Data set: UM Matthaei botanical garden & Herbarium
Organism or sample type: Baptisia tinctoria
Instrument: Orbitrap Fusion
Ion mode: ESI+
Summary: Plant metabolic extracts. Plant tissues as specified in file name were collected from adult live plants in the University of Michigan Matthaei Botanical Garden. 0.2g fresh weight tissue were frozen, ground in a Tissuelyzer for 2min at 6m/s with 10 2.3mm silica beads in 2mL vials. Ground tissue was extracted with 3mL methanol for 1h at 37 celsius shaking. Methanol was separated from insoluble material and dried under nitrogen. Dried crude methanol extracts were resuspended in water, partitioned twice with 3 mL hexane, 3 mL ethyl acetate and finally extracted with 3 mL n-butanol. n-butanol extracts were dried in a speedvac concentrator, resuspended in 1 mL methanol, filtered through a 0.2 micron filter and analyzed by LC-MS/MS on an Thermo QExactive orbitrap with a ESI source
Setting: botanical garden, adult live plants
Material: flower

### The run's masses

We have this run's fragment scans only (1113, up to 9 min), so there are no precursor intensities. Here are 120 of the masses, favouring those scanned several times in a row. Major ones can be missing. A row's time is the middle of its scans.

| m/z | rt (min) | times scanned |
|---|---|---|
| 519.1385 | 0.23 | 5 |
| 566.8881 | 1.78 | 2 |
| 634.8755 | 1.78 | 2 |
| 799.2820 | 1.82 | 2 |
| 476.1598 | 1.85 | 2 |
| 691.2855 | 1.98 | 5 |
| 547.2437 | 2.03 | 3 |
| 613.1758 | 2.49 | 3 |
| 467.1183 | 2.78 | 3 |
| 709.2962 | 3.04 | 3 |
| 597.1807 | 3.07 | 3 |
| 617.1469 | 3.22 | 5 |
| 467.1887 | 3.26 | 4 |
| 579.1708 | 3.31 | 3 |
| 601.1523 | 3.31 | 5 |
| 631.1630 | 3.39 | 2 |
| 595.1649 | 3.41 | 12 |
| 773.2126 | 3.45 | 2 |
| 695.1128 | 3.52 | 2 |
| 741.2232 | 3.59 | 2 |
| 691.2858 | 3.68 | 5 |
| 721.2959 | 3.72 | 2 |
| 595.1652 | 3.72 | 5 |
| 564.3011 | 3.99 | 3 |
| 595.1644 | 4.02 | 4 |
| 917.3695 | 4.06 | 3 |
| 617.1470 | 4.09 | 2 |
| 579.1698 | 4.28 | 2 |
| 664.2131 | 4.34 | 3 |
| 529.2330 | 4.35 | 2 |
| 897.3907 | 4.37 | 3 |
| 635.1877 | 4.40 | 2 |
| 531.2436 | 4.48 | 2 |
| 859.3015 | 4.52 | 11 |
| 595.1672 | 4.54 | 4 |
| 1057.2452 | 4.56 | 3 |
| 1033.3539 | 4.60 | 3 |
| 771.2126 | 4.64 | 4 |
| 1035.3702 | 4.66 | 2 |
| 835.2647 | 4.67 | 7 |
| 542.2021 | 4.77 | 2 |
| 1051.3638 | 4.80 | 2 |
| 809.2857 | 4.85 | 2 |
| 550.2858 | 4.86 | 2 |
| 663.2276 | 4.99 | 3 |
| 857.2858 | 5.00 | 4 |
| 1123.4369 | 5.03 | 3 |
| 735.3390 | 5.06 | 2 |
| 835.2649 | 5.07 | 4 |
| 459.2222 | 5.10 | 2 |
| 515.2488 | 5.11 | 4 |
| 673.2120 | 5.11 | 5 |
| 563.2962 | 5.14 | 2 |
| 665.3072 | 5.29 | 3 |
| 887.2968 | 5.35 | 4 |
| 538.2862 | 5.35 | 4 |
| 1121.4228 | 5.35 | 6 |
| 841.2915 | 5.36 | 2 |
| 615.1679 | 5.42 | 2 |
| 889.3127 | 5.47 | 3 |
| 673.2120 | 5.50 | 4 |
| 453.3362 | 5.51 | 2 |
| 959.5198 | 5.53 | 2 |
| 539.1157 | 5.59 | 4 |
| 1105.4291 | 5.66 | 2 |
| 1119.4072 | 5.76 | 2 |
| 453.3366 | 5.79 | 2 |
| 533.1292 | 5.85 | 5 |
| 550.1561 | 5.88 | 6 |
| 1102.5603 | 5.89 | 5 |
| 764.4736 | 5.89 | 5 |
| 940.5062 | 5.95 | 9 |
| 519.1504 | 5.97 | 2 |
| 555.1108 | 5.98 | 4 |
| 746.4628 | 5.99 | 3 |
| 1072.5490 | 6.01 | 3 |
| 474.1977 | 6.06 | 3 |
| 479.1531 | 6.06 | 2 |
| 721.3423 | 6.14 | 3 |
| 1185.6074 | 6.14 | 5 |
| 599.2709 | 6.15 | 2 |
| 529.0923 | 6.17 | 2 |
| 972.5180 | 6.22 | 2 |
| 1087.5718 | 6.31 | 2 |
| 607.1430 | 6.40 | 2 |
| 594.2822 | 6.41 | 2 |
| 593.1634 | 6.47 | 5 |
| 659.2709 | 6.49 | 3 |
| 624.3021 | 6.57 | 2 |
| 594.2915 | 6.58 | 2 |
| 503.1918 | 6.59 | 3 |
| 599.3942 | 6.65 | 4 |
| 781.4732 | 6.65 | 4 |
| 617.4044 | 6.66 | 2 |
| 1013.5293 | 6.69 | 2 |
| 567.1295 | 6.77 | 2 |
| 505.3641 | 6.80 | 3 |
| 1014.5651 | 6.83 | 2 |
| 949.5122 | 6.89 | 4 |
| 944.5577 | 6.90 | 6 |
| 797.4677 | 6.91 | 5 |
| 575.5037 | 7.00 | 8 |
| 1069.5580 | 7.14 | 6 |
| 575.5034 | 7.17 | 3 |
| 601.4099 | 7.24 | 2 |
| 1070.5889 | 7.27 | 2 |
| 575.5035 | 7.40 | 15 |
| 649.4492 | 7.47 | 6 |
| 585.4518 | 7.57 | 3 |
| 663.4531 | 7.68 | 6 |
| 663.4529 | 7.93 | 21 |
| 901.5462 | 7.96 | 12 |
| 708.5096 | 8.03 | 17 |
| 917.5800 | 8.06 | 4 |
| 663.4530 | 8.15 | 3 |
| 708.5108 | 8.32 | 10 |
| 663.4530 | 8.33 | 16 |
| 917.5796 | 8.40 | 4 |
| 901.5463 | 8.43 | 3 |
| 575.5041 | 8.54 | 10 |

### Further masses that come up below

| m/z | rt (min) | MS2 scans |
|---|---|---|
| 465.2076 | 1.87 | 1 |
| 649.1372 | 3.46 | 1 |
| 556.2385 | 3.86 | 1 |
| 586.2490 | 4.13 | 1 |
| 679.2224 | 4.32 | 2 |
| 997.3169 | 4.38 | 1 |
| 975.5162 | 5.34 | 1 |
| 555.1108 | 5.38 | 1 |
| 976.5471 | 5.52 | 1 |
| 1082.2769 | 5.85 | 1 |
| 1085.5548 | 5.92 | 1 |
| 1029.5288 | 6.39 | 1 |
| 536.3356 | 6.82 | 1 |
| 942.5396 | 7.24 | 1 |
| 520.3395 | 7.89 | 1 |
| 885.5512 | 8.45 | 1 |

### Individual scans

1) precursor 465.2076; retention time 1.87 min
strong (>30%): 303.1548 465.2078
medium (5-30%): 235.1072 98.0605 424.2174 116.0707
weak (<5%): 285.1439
Tentatively COC1=C(NC(CCC(N)=O)COC2OC(CO)C(O)C(O)C2O)CC(O)(CO)CC1=O or a related isomer (C19H32N2O11, [M+H]+). Confidence 0.51.
Chance of each structure for C19H32N2O11 [M+H]+:
COC1=C(NC(CCC(N)=O)COC2OC(CO)C(O)C(O)C2O)CC(O)(CO)CC1=O, p=0.38
COC1=C(NC(CCC(N)=O)COC2C(CO)OC(O)C(O)C2O)CC(O)(CO)CC1=O, p=0.18
COC1=C(NC(CO)CCC(N)=O)CC(CO)(OC2C(CO)OC(O)C(O)C2O)CC1=O, p=0.03
not listed, p=0.41
Peak assignments:
98.0605 = C5H8NO+
116.0707 = C5H10NO2+
235.1072 = C12H15N2O3+
303.1548 = C13H23N2O6+
465.2078 = C19H33N2O11+ precursor

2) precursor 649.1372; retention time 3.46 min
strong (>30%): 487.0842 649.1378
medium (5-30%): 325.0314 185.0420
Tentatively q-Gal-glu, O=c1c(OC2OC(CO)C(O)C(O)C2O)c(-c2ccc(O)c(O)c2)oc2cc(OC3OC(CO)C(O)C(O)C3O)cc(O)c12 or a related isomer (C27H30O17, [M+Na]+). Confidence 0.52.
Peak assignments:
185.0420 = C6H10NaO5+
325.0314 = C15H10NaO7+
487.0842 = C21H20NaO12+
649.1378 = C27H30NaO17+ precursor

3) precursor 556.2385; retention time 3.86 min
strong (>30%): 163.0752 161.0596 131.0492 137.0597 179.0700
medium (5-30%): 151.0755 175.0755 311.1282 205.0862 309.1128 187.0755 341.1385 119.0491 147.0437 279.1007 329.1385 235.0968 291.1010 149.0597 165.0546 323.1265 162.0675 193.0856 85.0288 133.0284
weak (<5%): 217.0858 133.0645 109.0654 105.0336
Tentatively COc1cc(C(OC2OC(CO)C(O)C(O)C2O)C(CO)Oc2ccc(C=CCO)cc2OC)ccc1O or a related isomer (C26H34O12, [M+NH4]+). Confidence 0.53.
Peak assignments:
85.0288 = C4H5O2+
119.0491 = C8H7O+
131.0492 = C9H7O+
133.0284 = C8H5O2+
133.0645 = C9H9O+
137.0597 = C8H9O2+
147.0437 = C9H7O2+
149.0597 = C9H9O2+
151.0755 = C9H11O2+
161.0596 = C10H9O2+
163.0752 = C10H11O2+
165.0546 = C9H9O3+
175.0755 = C11H11O2+
179.0700 = C10H11O3+
187.0755 = C12H11O2+
193.0856 = C11H13O3+
205.0862 = C12H13O3+
217.0858 = C13H13O3+
235.0968 = C13H15O4+
279.1007 = C18H15O3+
291.1010 = C19H15O3+
329.1385 = C19H21O5+

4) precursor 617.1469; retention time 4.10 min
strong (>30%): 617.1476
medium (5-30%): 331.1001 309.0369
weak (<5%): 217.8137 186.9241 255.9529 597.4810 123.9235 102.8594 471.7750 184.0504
Tentatively Kaempferol-7-O-neohesperidoside, CC1OC(OC2C(Oc3cc(O)c4c(=O)c(O)c(-c5ccc(O)cc5)oc4c3)OC(CO)C(O)C2O)C(O)C(O)C1O or a related isomer (C27H30O15, [M+Na]+). Confidence 0.63.
Chance of each structure for C27H30O15 [M+Na]+:
Kaempferol-7-O-neohesperidoside, CC1OC(OC2C(Oc3cc(O)c4c(=O)c(O)c(-c5ccc(O)cc5)oc4c3)OC(CO)C(O)C2O)C(O)C(O)C1O, p=0.49
Datiscetin-3-O-rutinoside, CC1OC(OCC2OC(Oc3c(-c4ccccc4O)oc4cc(O)cc(O)c4c3=O)C(O)C(O)C2O)C(O)C(O)C1O, p=0.16
CC1OC(Oc2cc(O)c3c(=O)c(O)c(-c4ccc(O)cc4)oc3c2)C(O)C(OC2OC(CO)C(O)C(O)C2O)C1O, p=0.13
CC1OC(OCC2OC(Oc3cc(O)cc4oc(-c5ccc(O)cc5)c(O)c(=O)c34)C(O)C(O)C2O)C(O)C(O)C1O, p=0.05
not listed, p=0.17
Peak assignments:
309.0369 = C15H10NaO6+
331.1001 = C12H20NaO9+
617.1476 = C27H30NaO15+ precursor

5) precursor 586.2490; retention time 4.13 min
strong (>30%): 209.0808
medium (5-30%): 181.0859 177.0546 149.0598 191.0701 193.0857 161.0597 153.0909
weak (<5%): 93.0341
Tentatively Citrusin B, COc1cc(C(O)C(CO)Oc2c(OC)cc(C=CCO)cc2OC)ccc1OC1OC(CO)C(O)C(O)C1O or a related isomer (C27H36O13, [M+NH4]+). Confidence 0.52.
Chance of each structure for C27H36O13 [M+NH4]+:
Citrusin B, COc1cc(C(O)C(CO)Oc2c(OC)cc(C=CCO)cc2OC)ccc1OC1OC(CO)C(O)C(O)C1O, p=0.30
Guaiacylglycerol beta-sinapyl ether 7-O-glucoside, COc1cc(C(OC2OC(CO)C(O)C(O)C2O)C(CO)Oc2c(OC)cc(C=CCO)cc2OC)ccc1O, p=0.11
COc1cc(C(O)C(CO)Oc2c(OC)cc(C=CCOC3OC(CO)C(O)C(O)C3O)cc2OC)ccc1O, p=0.03
not listed, p=0.56
Peak assignments:
149.0598 = C9H9O2+
153.0909 = C9H13O2+
161.0597 = C10H9O2+
177.0546 = C10H9O3+
181.0859 = C10H13O3+
191.0701 = C11H11O3+
193.0857 = C11H13O3+
209.0808 = C11H13O4+

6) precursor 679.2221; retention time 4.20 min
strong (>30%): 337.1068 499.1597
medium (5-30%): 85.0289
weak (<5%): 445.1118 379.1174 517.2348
Tentatively Luteone 4',7-O-diglucoside, CC(C)=CCc1c(OC2OC(CO)C(O)C(O)C2O)cc2occ(-c3ccc(OC4OC(CO)C(O)C(O)C4O)cc3O)c(=O)c2c1O or a related isomer (C32H38O16, [M+H]+). Confidence 0.58.
Peak assignments:
85.0289 = C4H5O2+
337.1068 = C20H17O5+
445.1118 = C22H21O10+
499.1597 = C26H27O10+

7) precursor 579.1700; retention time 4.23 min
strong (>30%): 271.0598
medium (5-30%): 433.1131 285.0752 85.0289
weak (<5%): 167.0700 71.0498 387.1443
Tentatively Isorhoifolin, CC1OC(OCC2OC(Oc3cc(O)c4c(=O)cc(-c5ccc(O)cc5)oc4c3)C(O)C(O)C2O)C(O)C(O)C1O or a related isomer (C27H30O14, [M+H]+). Confidence 0.64.
Peak assignments:
71.0498 = C4H7O+
85.0289 = C4H5O2+
167.0700 = C9H11O3+
271.0598 = C15H11O5+
285.0752 = C16H13O5+
433.1131 = C21H21O10+

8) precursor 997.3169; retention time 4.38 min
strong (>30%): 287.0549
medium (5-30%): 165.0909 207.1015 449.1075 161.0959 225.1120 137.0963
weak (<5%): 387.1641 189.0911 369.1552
Tentatively CC1OC(OCC2OC(Oc3c(-c4ccc(O)cc4)oc4cc(OC5OC(C)C(O)C(O)C5O)cc(O)c4c3=O)C(OC3OC(C)C(O)C(OC4OC(C)C(O)C(O)C4O)C3O)C(O)C2O)C(O)C(O)C1O or a related isomer (C45H60O27, [M+H-2H2O]+). Confidence 0.50.
Peak assignments:
137.0963 = C9H13O+
161.0959 = C11H13O+
165.0909 = C10H13O2+
207.1015 = C12H15O3+
225.1120 = C12H17O4+
287.0549 = C15H11O6+
387.1641 = C18H27O9+
449.1075 = C21H21O11+

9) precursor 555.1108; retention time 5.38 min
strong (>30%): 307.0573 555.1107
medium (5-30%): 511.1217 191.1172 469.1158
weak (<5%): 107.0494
Tentatively Biochanin A 7-(6-malonylglucoside), COc1ccc(-c2coc3cc(OC4OC(COC(=O)CC(=O)O)C(O)C(O)C4O)cc(O)c3c2=O)cc1 or a related isomer (C25H24O13, [M+Na]+). Confidence 0.69.
Chance of each structure for C25H24O13 [M+Na]+:
Biochanin A 7-(6-malonylglucoside), COc1ccc(-c2coc3cc(OC4OC(COC(=O)CC(=O)O)C(O)C(O)C4O)cc(O)c3c2=O)cc1, p=0.07
COc1ccc(-c2cc(=O)c3c(O)cc(OC4OC(COC(=O)CC(=O)O)C(O)C(O)C4O)cc3o2)cc1, p=0.07
not listed, p=0.86
Peak assignments:
307.0573 = C16H12NaO5+
511.1217 = C24H24NaO11+ (CO2 lost)
555.1107 = C25H24NaO13+ precursor

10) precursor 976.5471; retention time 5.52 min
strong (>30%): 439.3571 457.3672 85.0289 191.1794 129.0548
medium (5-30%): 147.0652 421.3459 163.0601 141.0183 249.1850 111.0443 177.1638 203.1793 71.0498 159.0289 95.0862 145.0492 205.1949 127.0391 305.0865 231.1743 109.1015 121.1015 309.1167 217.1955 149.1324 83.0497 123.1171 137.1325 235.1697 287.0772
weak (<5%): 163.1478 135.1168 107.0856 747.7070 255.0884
Tentatively CC1OC(OC2C(OC3C(OC4CCC5(C)C(CCC6(C)C5CC=C5C7CC(C)(CO)C(O)C(O)C7(C)CCC56C)C4(C)C)OC(C(=O)O)C(O)C3O)OC(CO)C(O)C2O)C(O)C(O)C1O or a related isomer (C48H78O19, [M+NH4]+). Confidence 0.51.
Peak assignments:
71.0498 = C4H7O+
83.0497 = C5H7O+
85.0289 = C4H5O2+
95.0862 = C7H11+
107.0856 = C8H11+
109.1015 = C8H13+
111.0443 = C6H7O2+
121.1015 = C9H13+
123.1171 = C9H15+
127.0391 = C6H7O3+
129.0548 = C6H9O3+
135.1168 = C10H15+
137.1325 = C10H17+
141.0183 = C6H5O4+
145.0492 = C6H9O4+
147.0652 = C6H11O4+
149.1324 = C11H17+
159.0289 = C6H7O5+
163.0601 = C6H11O5+
163.1478 = C12H19+
177.1638 = C13H21+
191.1794 = C14H23+
203.1793 = C15H23+
205.1949 = C15H25+
217.1955 = C16H25+
231.1743 = C16H23O+
235.1697 = C15H23O2+
249.1850 = C16H25O2+
305.0865 = C12H17O9+
421.3459 = C30H45O+
439.3571 = C30H47O2+
457.3672 = C30H49O3+

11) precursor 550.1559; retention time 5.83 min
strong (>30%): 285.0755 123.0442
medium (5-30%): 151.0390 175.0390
Putatively Maackiain-3-O-glucosyl-6''-O-malonate (C25H24O13, [M+NH4]+): O=C(O)CC(=O)OCC1OC(Oc2ccc3c(c2)OCC2c4cc5c(cc4OC32)OCO5)C(O)C(O)C1O A positional isomer or stereoisomer could give the same spectrum.
Peak assignments:
123.0442 = C7H7O2+
151.0390 = C8H7O3+
175.0390 = C10H7O3+
285.0755 = C16H13O5+

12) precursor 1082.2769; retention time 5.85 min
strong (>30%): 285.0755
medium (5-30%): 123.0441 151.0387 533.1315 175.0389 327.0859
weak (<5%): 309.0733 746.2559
Appears at about the same time as scan 11, and together they fit one molecule, C25H24O13, as [M+NH4]+ there and [2M+NH4]+ here. Likely Maackiain-3-O-glucosyl-6''-O-malonate, O=C(O)CC(=O)OCC1OC(Oc2ccc3c(c2)OCC2c4cc5c(cc4OC32)OCO5)C(O)C(O)C1O or a close isomer (C25H24O13, [2M+NH4]+). Another ion of the same compound would help confirm this. Confidence 0.71.
Peak assignments:
123.0441 = C7H7O2+
151.0387 = C8H7O3+
175.0389 = C10H7O3+
285.0755 = C16H13O5+
327.0859 = C18H15O6+

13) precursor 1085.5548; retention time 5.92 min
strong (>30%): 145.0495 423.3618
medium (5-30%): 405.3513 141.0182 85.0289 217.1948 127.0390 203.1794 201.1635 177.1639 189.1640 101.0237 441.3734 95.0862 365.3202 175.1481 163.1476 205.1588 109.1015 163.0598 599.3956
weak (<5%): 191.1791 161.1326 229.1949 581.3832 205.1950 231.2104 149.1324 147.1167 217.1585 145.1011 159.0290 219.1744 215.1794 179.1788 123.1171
Tentatively CC1=C(O)C(=O)CC(OC2CC(C)(C)CC3C4=CCC5C6(C)CCC(OC7OC(C(=O)O)C(O)C(O)C7OC7OC(CO)C(O)C(O)C7OC7OC(CO)C(O)C(O)C7O)C(C)(CO)C6CCC5(C)C4(C)CCC23C)O1 or a related isomer (C54H84O22, [M+H]+). Confidence 0.51.
Peak assignments:
85.0289 = C4H5O2+
95.0862 = C7H11+
101.0237 = C4H5O3+
109.1015 = C8H13+
127.0390 = C6H7O3+
141.0182 = C6H5O4+
145.0495 = C6H9O4+
161.1326 = C12H17+
163.0598 = C6H11O5+
163.1476 = C12H19+
175.1481 = C13H19+
177.1639 = C13H21+
189.1640 = C14H21+
191.1791 = C14H23+
201.1635 = C15H21+
203.1794 = C15H23+
205.1588 = C14H21O+
217.1948 = C16H25+
229.1949 = C17H25+
365.3202 = C27H41+
405.3513 = C30H45+
423.3618 = C30H47O+
441.3734 = C30H49O2+
599.3956 = C36H55O7+

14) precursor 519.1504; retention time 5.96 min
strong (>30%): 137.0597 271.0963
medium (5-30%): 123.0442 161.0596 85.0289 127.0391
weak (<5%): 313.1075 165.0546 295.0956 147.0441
Tentatively 6'-Malonyl-3-Glu Medicarpin (NMR), COc1ccc2c(c1)OC1c3ccc(OC4OC(COC(=O)CC(=O)O)C(O)C(O)C4O)cc3OCC21 or a related isomer (C25H26O12, [M+H]+). Confidence 0.61.
Peak assignments:
85.0289 = C4H5O2+
123.0442 = C7H7O2+
127.0391 = C6H7O3+
137.0597 = C8H9O2+
161.0596 = C10H9O2+
271.0963 = C16H15O4+

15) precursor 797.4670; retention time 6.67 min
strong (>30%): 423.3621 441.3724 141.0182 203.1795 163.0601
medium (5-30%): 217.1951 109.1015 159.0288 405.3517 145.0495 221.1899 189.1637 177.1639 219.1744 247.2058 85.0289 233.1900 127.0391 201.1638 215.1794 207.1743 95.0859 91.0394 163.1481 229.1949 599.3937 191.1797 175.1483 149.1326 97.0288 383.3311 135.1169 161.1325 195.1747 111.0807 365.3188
Tentatively Soyasaponin III, CC1(C)CC(O)C2(C)CCC3(C)C(=CCC4C5(C)CCC(OC6OC(C(=O)O)C(O)C(O)C6OC6OC(CO)C(O)C(O)C6O)C(C)(CO)C5CCC43C)C2C1 or a related isomer (C42H68O14, [M+H]+). Confidence 0.66. Likely class: Prenol lipids.
Peak assignments:
85.0289 = C4H5O2+
91.0394 = C3H7O3+
95.0859 = C7H11+
97.0288 = C5H5O2+
109.1015 = C8H13+
111.0807 = C7H11O+
127.0391 = C6H7O3+
135.1169 = C10H15+
141.0182 = C6H5O4+
145.0495 = C6H9O4+
149.1326 = C11H17+
159.0288 = C6H7O5+
161.1325 = C12H17+
163.0601 = C6H11O5+
163.1481 = C12H19+
175.1483 = C13H19+
177.1639 = C13H21+
189.1637 = C14H21+
191.1797 = C14H23+
195.1747 = C13H23O+
201.1638 = C15H21+
203.1795 = C15H23+
207.1743 = C14H23O+
215.1794 = C16H23+
217.1951 = C16H25+
219.1744 = C15H23O+
221.1899 = C15H25O+
229.1949 = C17H25+
233.1900 = C16H25O+
247.2058 = C17H27O+
383.3311 = C27H43O+
405.3517 = C30H45+
423.3621 = C30H47O+
441.3724 = C30H49O2+
599.3937 = C36H55O7+

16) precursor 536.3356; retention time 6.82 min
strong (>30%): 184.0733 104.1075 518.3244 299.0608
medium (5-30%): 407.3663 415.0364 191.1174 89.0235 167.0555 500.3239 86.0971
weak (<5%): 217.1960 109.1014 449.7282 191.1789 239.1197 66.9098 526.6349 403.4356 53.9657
Tentatively the lipid LPC 18:2;O (C26H50NO8P, [M+H]+). Confidence 0.88.
Peak assignments:
86.0971 = C5H12N+
89.0235 = C3H5O3+
104.1075 = C5H14NO+
109.1014 = C8H13+
184.0733 = C5H15NO4P+
191.1789 = C14H23+
217.1960 = C16H25+
518.3244 = C26H49NO7P+ (H2O lost)

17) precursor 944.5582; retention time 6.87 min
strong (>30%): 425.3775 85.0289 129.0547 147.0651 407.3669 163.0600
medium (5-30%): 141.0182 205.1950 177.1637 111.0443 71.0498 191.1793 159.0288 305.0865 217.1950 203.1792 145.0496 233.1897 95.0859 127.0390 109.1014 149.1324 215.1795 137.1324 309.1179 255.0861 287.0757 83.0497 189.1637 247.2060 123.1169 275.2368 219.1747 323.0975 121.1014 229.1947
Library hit: CC1OC(OC2C(OC3C(OC4CCC5(C)C(CCC6(C)C5CC=C5C7CC(C)(C)CC(O)C7(C)CCC56C)C4(C)C)OC(C(=O)O)C(O)C3O)OC(CO)C(O)C2O)C(O)C(O)C1O; C48H78O17; [M+NH4]+. Isomers are not excluded. Belongs to Prenol lipids.
Peak assignments:
71.0498 = C4H7O+
85.0289 = C4H5O2+
109.1014 = C8H13+
111.0443 = C6H7O2+
127.0390 = C6H7O3+
129.0547 = C6H9O3+
141.0182 = C6H5O4+
145.0496 = C6H9O4+
147.0651 = C6H11O4+
159.0288 = C6H7O5+
163.0600 = C6H11O5+
177.1637 = C13H21+
191.1793 = C14H23+
203.1792 = C15H23+
205.1950 = C15H25+
215.1795 = C16H23+
217.1950 = C16H25+
219.1747 = C15H23O+
229.1947 = C17H25+
233.1897 = C16H25O+
247.2060 = C17H27O+
255.0861 = C12H15O6+
275.2368 = C19H31O+
287.0757 = C12H15O8+
305.0865 = C12H17O9+
309.1179 = C12H21O9+
323.0975 = C12H19O10+
407.3669 = C30H47+
425.3775 = C30H49O+

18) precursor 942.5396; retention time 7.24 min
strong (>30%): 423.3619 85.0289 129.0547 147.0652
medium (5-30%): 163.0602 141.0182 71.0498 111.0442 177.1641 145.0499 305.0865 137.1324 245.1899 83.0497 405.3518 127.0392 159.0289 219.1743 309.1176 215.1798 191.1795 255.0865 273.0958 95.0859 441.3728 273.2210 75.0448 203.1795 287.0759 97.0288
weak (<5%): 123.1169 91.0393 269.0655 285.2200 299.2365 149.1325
Tentatively CC1OC(OC2C(OC3C(OC4CCC5(C)C(CCC6(C)C5CC=C5C7CC(C)(C)CC(=O)C7(C)CCC56C)C4(C)C)OC(C(=O)O)C(O)C3O)OC(CO)C(O)C2O)C(O)C(O)C1O or a related isomer (C48H76O17, [M+NH4]+). Confidence 0.52. Likely class: Organooxygen compounds.
Chance of each structure for C48H76O17 [M+NH4]+:
CC1OC(OC2C(OC3C(OC4CCC5(C)C(CCC6(C)C5CC=C5C7CC(C)(C)CC(=O)C7(C)CCC56C)C4(C)C)OC(C(=O)O)C(O)C3O)OC(CO)C(O)C2O)C(O)C(O)C1O, p=0.35
not listed, p=0.65
Peak assignments:
71.0498 = C4H7O+
75.0448 = C3H7O2+
83.0497 = C5H7O+
85.0289 = C4H5O2+
91.0393 = C3H7O3+
95.0859 = C7H11+
97.0288 = C5H5O2+
111.0442 = C6H7O2+
123.1169 = C9H15+
127.0392 = C6H7O3+
129.0547 = C6H9O3+
137.1324 = C10H17+
141.0182 = C6H5O4+
145.0499 = C6H9O4+
147.0652 = C6H11O4+
159.0289 = C6H7O5+
163.0602 = C6H11O5+
177.1641 = C13H21+
191.1795 = C14H23+
203.1795 = C15H23+
215.1798 = C16H23+
219.1743 = C15H23O+
245.1899 = C17H25O+
255.0865 = C12H15O6+
269.0655 = C12H13O7+
273.2210 = C19H29O+
287.0759 = C12H15O8+
305.0865 = C12H17O9+
309.1176 = C12H21O9+
405.3518 = C30H45+
423.3619 = C30H47O+
441.3728 = C30H49O2+

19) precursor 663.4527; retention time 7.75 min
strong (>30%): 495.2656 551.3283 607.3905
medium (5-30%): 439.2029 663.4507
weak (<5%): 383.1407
[M+H]+ of Tris(2,4-di-tert-butylphenyl)phosphate (C42H63O4P); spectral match. CC(C)(C)c1ccc(OP(=O)(Oc2ccc(C(C)(C)C)cc2C(C)(C)C)Oc2ccc(C(C)(C)C)cc2C(C)(C)C)c(C(C)(C)C)c1. Belongs to Organic acids and derivatives > Organic phosphoric acids and derivatives.
Peak assignments:
383.1407 = C22H24O4P+
439.2029 = C26H32O4P+
495.2656 = C30H40O4P+
551.3283 = C34H48O4P+
607.3905 = C38H56O4P+ (C4H8 lost)
663.4507 = C42H64O4P+ precursor

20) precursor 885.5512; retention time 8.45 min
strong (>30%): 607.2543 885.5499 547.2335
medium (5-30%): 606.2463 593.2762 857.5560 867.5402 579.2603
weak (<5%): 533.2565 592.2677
Tentatively Pheophytin-b, C=Cc1c(C)c2cc3nc(c4c5[nH]c(cc6nc(cc1[nH]2)C(C=O)=C6CC)c(C)c5C(=O)C4C(=O)OC)C(CCC(=O)OCC=C(C)CCCC(C)CCCC(C)CCCC(C)C)C3C or a related isomer (C55H72N4O6, [M+H]+). This scan alone may not settle the call. Confidence 0.61.
Peak assignments:
547.2335 = C33H31N4O4+
579.2603 = C34H35N4O5+
593.2762 = C35H37N4O5+
606.2463 = C35H34N4O6+•
607.2543 = C35H35N4O6+
857.5560 = C54H73N4O5+ (CO lost)
867.5402 = C55H71N4O5+ (H2O lost)
885.5499 = C55H73N4O6+ precursor

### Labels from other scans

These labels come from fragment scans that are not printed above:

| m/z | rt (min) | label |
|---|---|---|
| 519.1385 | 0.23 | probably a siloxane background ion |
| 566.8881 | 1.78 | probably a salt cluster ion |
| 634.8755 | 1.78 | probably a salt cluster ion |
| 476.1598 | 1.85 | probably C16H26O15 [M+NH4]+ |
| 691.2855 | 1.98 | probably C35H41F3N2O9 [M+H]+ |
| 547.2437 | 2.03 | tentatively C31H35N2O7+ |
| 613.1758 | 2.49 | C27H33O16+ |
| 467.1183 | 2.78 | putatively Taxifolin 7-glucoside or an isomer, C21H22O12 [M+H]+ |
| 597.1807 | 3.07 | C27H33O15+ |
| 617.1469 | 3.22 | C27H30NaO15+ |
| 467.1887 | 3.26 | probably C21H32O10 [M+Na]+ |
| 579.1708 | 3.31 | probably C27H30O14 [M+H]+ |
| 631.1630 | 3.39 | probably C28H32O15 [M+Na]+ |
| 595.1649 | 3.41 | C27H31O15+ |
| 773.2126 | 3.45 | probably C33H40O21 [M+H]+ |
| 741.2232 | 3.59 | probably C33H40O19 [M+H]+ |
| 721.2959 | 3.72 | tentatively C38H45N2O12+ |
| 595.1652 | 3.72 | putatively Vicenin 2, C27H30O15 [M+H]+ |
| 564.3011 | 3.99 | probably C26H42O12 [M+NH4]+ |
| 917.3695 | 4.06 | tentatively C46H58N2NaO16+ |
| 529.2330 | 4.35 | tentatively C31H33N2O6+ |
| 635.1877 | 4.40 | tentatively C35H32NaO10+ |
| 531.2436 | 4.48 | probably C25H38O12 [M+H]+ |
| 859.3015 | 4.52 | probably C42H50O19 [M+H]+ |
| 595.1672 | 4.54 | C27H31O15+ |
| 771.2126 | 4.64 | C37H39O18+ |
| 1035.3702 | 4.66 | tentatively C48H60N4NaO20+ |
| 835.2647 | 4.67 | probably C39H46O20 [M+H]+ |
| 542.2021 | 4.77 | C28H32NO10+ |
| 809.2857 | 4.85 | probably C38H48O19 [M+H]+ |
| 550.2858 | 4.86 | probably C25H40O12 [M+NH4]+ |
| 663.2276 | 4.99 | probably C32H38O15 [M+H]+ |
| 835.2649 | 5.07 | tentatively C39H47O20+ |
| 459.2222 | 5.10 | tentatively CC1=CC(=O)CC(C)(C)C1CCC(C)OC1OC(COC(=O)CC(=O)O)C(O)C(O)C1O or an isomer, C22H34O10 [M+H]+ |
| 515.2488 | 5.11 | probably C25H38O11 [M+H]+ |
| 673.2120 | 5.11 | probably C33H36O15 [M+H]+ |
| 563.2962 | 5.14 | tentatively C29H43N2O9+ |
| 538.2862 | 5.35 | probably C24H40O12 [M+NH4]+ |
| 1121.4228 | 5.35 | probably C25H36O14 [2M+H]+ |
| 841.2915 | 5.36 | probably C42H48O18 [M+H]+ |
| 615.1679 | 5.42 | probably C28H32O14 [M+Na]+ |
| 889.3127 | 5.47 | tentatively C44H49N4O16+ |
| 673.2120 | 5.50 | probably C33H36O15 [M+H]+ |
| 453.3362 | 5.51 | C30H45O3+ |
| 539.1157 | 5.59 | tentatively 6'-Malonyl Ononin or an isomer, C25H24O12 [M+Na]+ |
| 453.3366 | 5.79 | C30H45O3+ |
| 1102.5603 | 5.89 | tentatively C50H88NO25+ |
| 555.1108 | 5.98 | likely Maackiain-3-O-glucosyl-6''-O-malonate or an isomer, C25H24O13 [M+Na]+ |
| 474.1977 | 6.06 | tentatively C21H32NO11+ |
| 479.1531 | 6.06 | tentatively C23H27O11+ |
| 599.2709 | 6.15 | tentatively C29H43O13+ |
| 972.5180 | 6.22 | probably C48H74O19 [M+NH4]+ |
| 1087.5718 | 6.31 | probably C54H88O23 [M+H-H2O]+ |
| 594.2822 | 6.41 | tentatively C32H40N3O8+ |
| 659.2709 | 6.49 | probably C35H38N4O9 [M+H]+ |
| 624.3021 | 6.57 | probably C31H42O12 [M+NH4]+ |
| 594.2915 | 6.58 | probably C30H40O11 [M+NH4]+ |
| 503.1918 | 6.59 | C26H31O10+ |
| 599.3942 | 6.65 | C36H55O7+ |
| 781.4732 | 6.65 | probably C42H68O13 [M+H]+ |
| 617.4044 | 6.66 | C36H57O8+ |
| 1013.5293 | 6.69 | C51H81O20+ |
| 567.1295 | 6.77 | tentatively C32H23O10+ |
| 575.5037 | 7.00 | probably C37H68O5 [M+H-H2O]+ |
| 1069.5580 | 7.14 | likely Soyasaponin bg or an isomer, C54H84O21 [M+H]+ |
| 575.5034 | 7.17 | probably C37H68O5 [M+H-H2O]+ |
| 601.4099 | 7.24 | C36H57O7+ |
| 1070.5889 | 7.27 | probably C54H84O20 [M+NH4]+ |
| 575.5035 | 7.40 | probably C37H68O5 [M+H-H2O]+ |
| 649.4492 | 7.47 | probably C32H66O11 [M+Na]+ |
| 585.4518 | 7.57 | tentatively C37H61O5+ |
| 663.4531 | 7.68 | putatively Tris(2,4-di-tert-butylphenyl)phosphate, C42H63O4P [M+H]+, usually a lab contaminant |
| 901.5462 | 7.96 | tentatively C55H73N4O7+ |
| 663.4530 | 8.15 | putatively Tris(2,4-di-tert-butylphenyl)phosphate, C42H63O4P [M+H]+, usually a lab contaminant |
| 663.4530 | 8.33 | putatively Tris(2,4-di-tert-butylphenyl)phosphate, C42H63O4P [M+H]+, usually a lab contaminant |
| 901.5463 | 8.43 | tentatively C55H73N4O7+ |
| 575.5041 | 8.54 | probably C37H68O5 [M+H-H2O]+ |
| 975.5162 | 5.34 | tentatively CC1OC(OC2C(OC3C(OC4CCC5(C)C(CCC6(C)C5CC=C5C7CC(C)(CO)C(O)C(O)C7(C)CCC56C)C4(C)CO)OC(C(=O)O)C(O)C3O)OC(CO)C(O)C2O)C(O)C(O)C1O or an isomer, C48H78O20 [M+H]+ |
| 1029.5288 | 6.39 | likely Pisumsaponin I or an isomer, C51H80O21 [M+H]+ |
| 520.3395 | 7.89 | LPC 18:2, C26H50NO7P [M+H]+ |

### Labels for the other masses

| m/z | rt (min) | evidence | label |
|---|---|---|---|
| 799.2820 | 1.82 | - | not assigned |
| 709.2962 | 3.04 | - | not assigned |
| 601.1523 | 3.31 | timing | probably [M+Na]+ of the molecule that gives 579.1708 (C27H30O14) |
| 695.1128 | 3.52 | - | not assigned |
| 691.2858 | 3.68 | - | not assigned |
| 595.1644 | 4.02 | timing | probably [M+H]+ of the molecule that gives 617.1470 (tentatively Kaempferol-7-O-neohesperidoside or an isomer) |
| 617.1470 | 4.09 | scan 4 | tentatively Kaempferol-7-O-neohesperidoside or an isomer, C27H30O15 [M+Na]+ |
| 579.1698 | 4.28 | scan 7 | tentatively Isorhoifolin or an isomer, C27H30O14 [M+H]+ |
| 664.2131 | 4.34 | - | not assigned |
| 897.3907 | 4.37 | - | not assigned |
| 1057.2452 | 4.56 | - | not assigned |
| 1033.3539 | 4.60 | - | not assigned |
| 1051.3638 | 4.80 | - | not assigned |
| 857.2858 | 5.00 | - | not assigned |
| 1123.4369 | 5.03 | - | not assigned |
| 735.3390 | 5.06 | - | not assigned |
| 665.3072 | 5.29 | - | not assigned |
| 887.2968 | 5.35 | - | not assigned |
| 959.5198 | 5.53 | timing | probably [M+H]+ of the molecule that gives 976.5471 (C48H78O19) |
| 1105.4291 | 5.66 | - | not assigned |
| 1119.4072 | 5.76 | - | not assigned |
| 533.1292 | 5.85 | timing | probably [M+H]+ of the molecule that gives 550.1561 (putatively Maackiain-3-O-glucosyl-6''-O-malonate or an isomer) |
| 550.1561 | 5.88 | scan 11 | putatively Maackiain-3-O-glucosyl-6''-O-malonate or an isomer, C25H24O13 [M+NH4]+ |
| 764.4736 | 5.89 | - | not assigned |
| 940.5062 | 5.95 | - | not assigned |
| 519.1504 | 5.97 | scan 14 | tentatively 6'-Malonyl-3-Glu Medicarpin (NMR) or an isomer, C25H26O12 [M+H]+ |
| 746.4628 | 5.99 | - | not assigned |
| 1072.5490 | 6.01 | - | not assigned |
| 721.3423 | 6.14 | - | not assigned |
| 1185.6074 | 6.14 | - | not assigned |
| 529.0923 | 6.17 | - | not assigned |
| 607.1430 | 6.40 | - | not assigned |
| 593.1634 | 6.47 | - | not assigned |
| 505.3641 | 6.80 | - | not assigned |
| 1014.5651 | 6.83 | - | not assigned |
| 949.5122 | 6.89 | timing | probably [M+Na]+ of the molecule that gives 944.5577 (C48H78O17) |
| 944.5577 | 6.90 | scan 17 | putatively CC1OC(OC2C(OC3C(OC4CCC5(C)C(CCC6(C)C5CC=C5C7CC(C)(C)CC(O)C7(C)CCC56C)C4(C)C)OC(C(=O)O)C(O)C3O)OC(CO)C(O)C2O)C(O)C(O)C1O or an isomer, C48H78O17 [M+NH4]+ |
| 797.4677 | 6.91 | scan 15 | tentatively Soyasaponin III or an isomer, C42H68O14 [M+H]+ |
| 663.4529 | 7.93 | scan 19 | putatively Tris(2,4-di-tert-butylphenyl)phosphate, C42H63O4P [M+H]+, usually a lab contaminant |
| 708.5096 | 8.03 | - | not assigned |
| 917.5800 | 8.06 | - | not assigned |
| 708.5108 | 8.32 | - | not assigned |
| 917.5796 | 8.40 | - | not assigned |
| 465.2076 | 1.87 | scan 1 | tentatively COC1=C(NC(CCC(N)=O)COC2OC(CO)C(O)C(O)C2O)CC(O)(CO)CC1=O or an isomer, C19H32N2O11 [M+H]+ |
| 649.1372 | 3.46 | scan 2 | tentatively q-Gal-glu or an isomer, C27H30O17 [M+Na]+ |
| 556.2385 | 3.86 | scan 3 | tentatively COc1cc(C(OC2OC(CO)C(O)C(O)C2O)C(CO)Oc2ccc(C=CCO)cc2OC)ccc1O or an isomer, C26H34O12 [M+NH4]+ |
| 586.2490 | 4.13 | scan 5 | tentatively Citrusin B or an isomer, C27H36O13 [M+NH4]+ |
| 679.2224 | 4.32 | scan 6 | tentatively Luteone 4',7-O-diglucoside or an isomer, C32H38O16 [M+H]+ |
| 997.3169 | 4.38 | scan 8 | tentatively CC1OC(OCC2OC(Oc3c(-c4ccc(O)cc4)oc4cc(OC5OC(C)C(O)C(O)C5O)cc(O)c4c3=O)C(OC3OC(C)C(O)C(OC4OC(C)C(O)C(O)C4O)C3O)C(O)C2O)C(O)C(O)C1O or an isomer, C45H60O27 [M+H-2H2O]+ |
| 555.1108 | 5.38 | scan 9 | tentatively Biochanin A 7-(6-malonylglucoside) or an isomer, C25H24O13 [M+Na]+ |
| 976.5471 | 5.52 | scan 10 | tentatively CC1OC(OC2C(OC3C(OC4CCC5(C)C(CCC6(C)C5CC=C5C7CC(C)(CO)C(O)C(O)C7(C)CCC56C)C4(C)C)OC(C(=O)O)C(O)C3O)OC(CO)C(O)C2O)C(O)C(O)C1O or an isomer, C48H78O19 [M+NH4]+ |
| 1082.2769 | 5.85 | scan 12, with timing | probably [2M+NH4]+ of the molecule that gives 550.1561 (putatively Maackiain-3-O-glucosyl-6''-O-malonate or an isomer) |
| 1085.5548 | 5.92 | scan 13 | tentatively CC1=C(O)C(=O)CC(OC2CC(C)(C)CC3C4=CCC5C6(C)CCC(OC7OC(C(=O)O)C(O)C(O)C7OC7OC(CO)C(O)C(O)C7OC7OC(CO)C(O)C(O)C7O)C(C)(CO)C6CCC5(C)C4(C)CCC23C)O1 or an isomer, C54H84O22 [M+H]+ |
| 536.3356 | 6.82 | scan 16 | tentatively LPC 18:2;O, C26H50NO8P [M+H]+ |
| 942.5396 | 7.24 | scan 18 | tentatively CC1OC(OC2C(OC3C(OC4CCC5(C)C(CCC6(C)C5CC=C5C7CC(C)(C)CC(=O)C7(C)CCC56C)C4(C)C)OC(C(=O)O)C(O)C3O)OC(CO)C(O)C2O)C(O)C(O)C1O or an isomer, C48H76O17 [M+NH4]+ |
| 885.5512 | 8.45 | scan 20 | tentatively Pheophytin-b or an isomer, C55H72N4O6 [M+H]+ |

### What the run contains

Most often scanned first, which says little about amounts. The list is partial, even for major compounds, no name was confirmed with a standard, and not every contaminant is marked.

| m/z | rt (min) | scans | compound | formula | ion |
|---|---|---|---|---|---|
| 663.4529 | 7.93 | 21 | putatively Tris(2,4-di-tert-butylphenyl)phosphate, usually a lab contaminant | C42H63O4P | [M+H]+ |
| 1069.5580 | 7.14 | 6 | likely Soyasaponin bg or an isomer | C54H84O21 | [M+H]+ |
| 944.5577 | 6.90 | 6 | putatively CC1OC(OC2C(OC3C(OC4CCC5(C)C(CCC6(C)C5CC=C5C7CC(C)(C)CC(O)C7(C)CCC56C)C4(C)C)OC(C(=O)O)C(O)C3O)OC(CO)C(O)C2O)C(O)C(O)C1O or an isomer | C48H78O17 | [M+NH4]+ |
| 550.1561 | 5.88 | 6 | putatively Maackiain-3-O-glucosyl-6''-O-malonate or an isomer | C25H24O13 | [M+NH4]+ |
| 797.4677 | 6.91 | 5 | tentatively Soyasaponin III or an isomer | C42H68O14 | [M+H]+ |
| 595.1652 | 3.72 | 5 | putatively Vicenin 2 | C27H30O15 | [M+H]+ |
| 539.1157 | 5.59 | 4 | tentatively 6'-Malonyl Ononin or an isomer | C25H24O12 | [M+Na]+ |
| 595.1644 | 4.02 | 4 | tentatively Kaempferol-7-O-neohesperidoside or an isomer | C27H30O15 | probably [M+H]+ |
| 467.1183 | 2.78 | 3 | putatively Taxifolin 7-glucoside or an isomer | C21H22O12 | [M+H]+ |
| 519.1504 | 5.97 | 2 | tentatively 6'-Malonyl-3-Glu Medicarpin (NMR) or an isomer | C25H26O12 | [M+H]+ |
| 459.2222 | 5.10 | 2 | tentatively CC1=CC(=O)CC(C)(C)C1CCC(C)OC1OC(COC(=O)CC(=O)O)C(O)C(O)C1O or an isomer | C22H34O10 | [M+H]+ |
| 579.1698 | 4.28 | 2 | tentatively Isorhoifolin or an isomer | C27H30O14 | [M+H]+ |
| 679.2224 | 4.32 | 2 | tentatively Luteone 4',7-O-diglucoside or an isomer | C32H38O16 | [M+H]+ |
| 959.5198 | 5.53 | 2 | tentatively CC1OC(OC2C(OC3C(OC4CCC5(C)C(CCC6(C)C5CC=C5C7CC(C)(CO)C(O)C(O)C7(C)CCC56C)C4(C)C)OC(C(=O)O)C(O)C3O)OC(CO)C(O)C2O)C(O)C(O)C1O or an isomer | C48H78O19 | probably [M+H]+ |
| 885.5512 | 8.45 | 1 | tentatively Pheophytin-b or an isomer | C55H72N4O6 | [M+H]+ |
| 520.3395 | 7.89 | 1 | LPC 18:2 | C26H50NO7P | [M+H]+ |
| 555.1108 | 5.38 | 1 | tentatively Biochanin A 7-(6-malonylglucoside) or an isomer | C25H24O13 | [M+Na]+ |
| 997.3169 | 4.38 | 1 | tentatively CC1OC(OCC2OC(Oc3c(-c4ccc(O)cc4)oc4cc(OC5OC(C)C(O)C(O)C5O)cc(O)c4c3=O)C(OC3OC(C)C(O)C(OC4OC(C)C(O)C(O)C4O)C3O)C(O)C2O)C(O)C(O)C1O or an isomer | C45H60O27 | [M+H-2H2O]+ |
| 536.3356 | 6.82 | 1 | tentatively LPC 18:2;O | C26H50NO8P | [M+H]+ |
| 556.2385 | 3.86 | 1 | tentatively COc1cc(C(OC2OC(CO)C(O)C(O)C2O)C(CO)Oc2ccc(C=CCO)cc2OC)ccc1O or an isomer | C26H34O12 | [M+NH4]+ |
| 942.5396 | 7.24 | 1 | tentatively CC1OC(OC2C(OC3C(OC4CCC5(C)C(CCC6(C)C5CC=C5C7CC(C)(C)CC(=O)C7(C)CCC56C)C4(C)C)OC(C(=O)O)C(O)C3O)OC(CO)C(O)C2O)C(O)C(O)C1O or an isomer | C48H76O17 | [M+NH4]+ |
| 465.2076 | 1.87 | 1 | tentatively COC1=C(NC(CCC(N)=O)COC2OC(CO)C(O)C(O)C2O)CC(O)(CO)CC1=O or an isomer | C19H32N2O11 | [M+H]+ |
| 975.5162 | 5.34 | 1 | tentatively CC1OC(OC2C(OC3C(OC4CCC5(C)C(CCC6(C)C5CC=C5C7CC(C)(CO)C(O)C(O)C7(C)CCC56C)C4(C)CO)OC(C(=O)O)C(O)C3O)OC(CO)C(O)C2O)C(O)C(O)C1O or an isomer | C48H78O20 | [M+H]+ |
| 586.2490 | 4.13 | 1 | tentatively Citrusin B or an isomer | C27H36O13 | [M+NH4]+ |
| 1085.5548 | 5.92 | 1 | tentatively CC1=C(O)C(=O)CC(OC2CC(C)(C)CC3C4=CCC5C6(C)CCC(OC7OC(C(=O)O)C(O)C(O)C7OC7OC(CO)C(O)C(O)C7OC7OC(CO)C(O)C(O)C7O)C(C)(CO)C6CCC5(C)C4(C)CCC23C)O1 or an isomer | C54H84O22 | [M+H]+ |
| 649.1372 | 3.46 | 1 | tentatively q-Gal-glu or an isomer | C27H30O17 | [M+Na]+ |
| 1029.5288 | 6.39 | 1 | likely Pisumsaponin I or an isomer | C51H80O21 | [M+H]+ |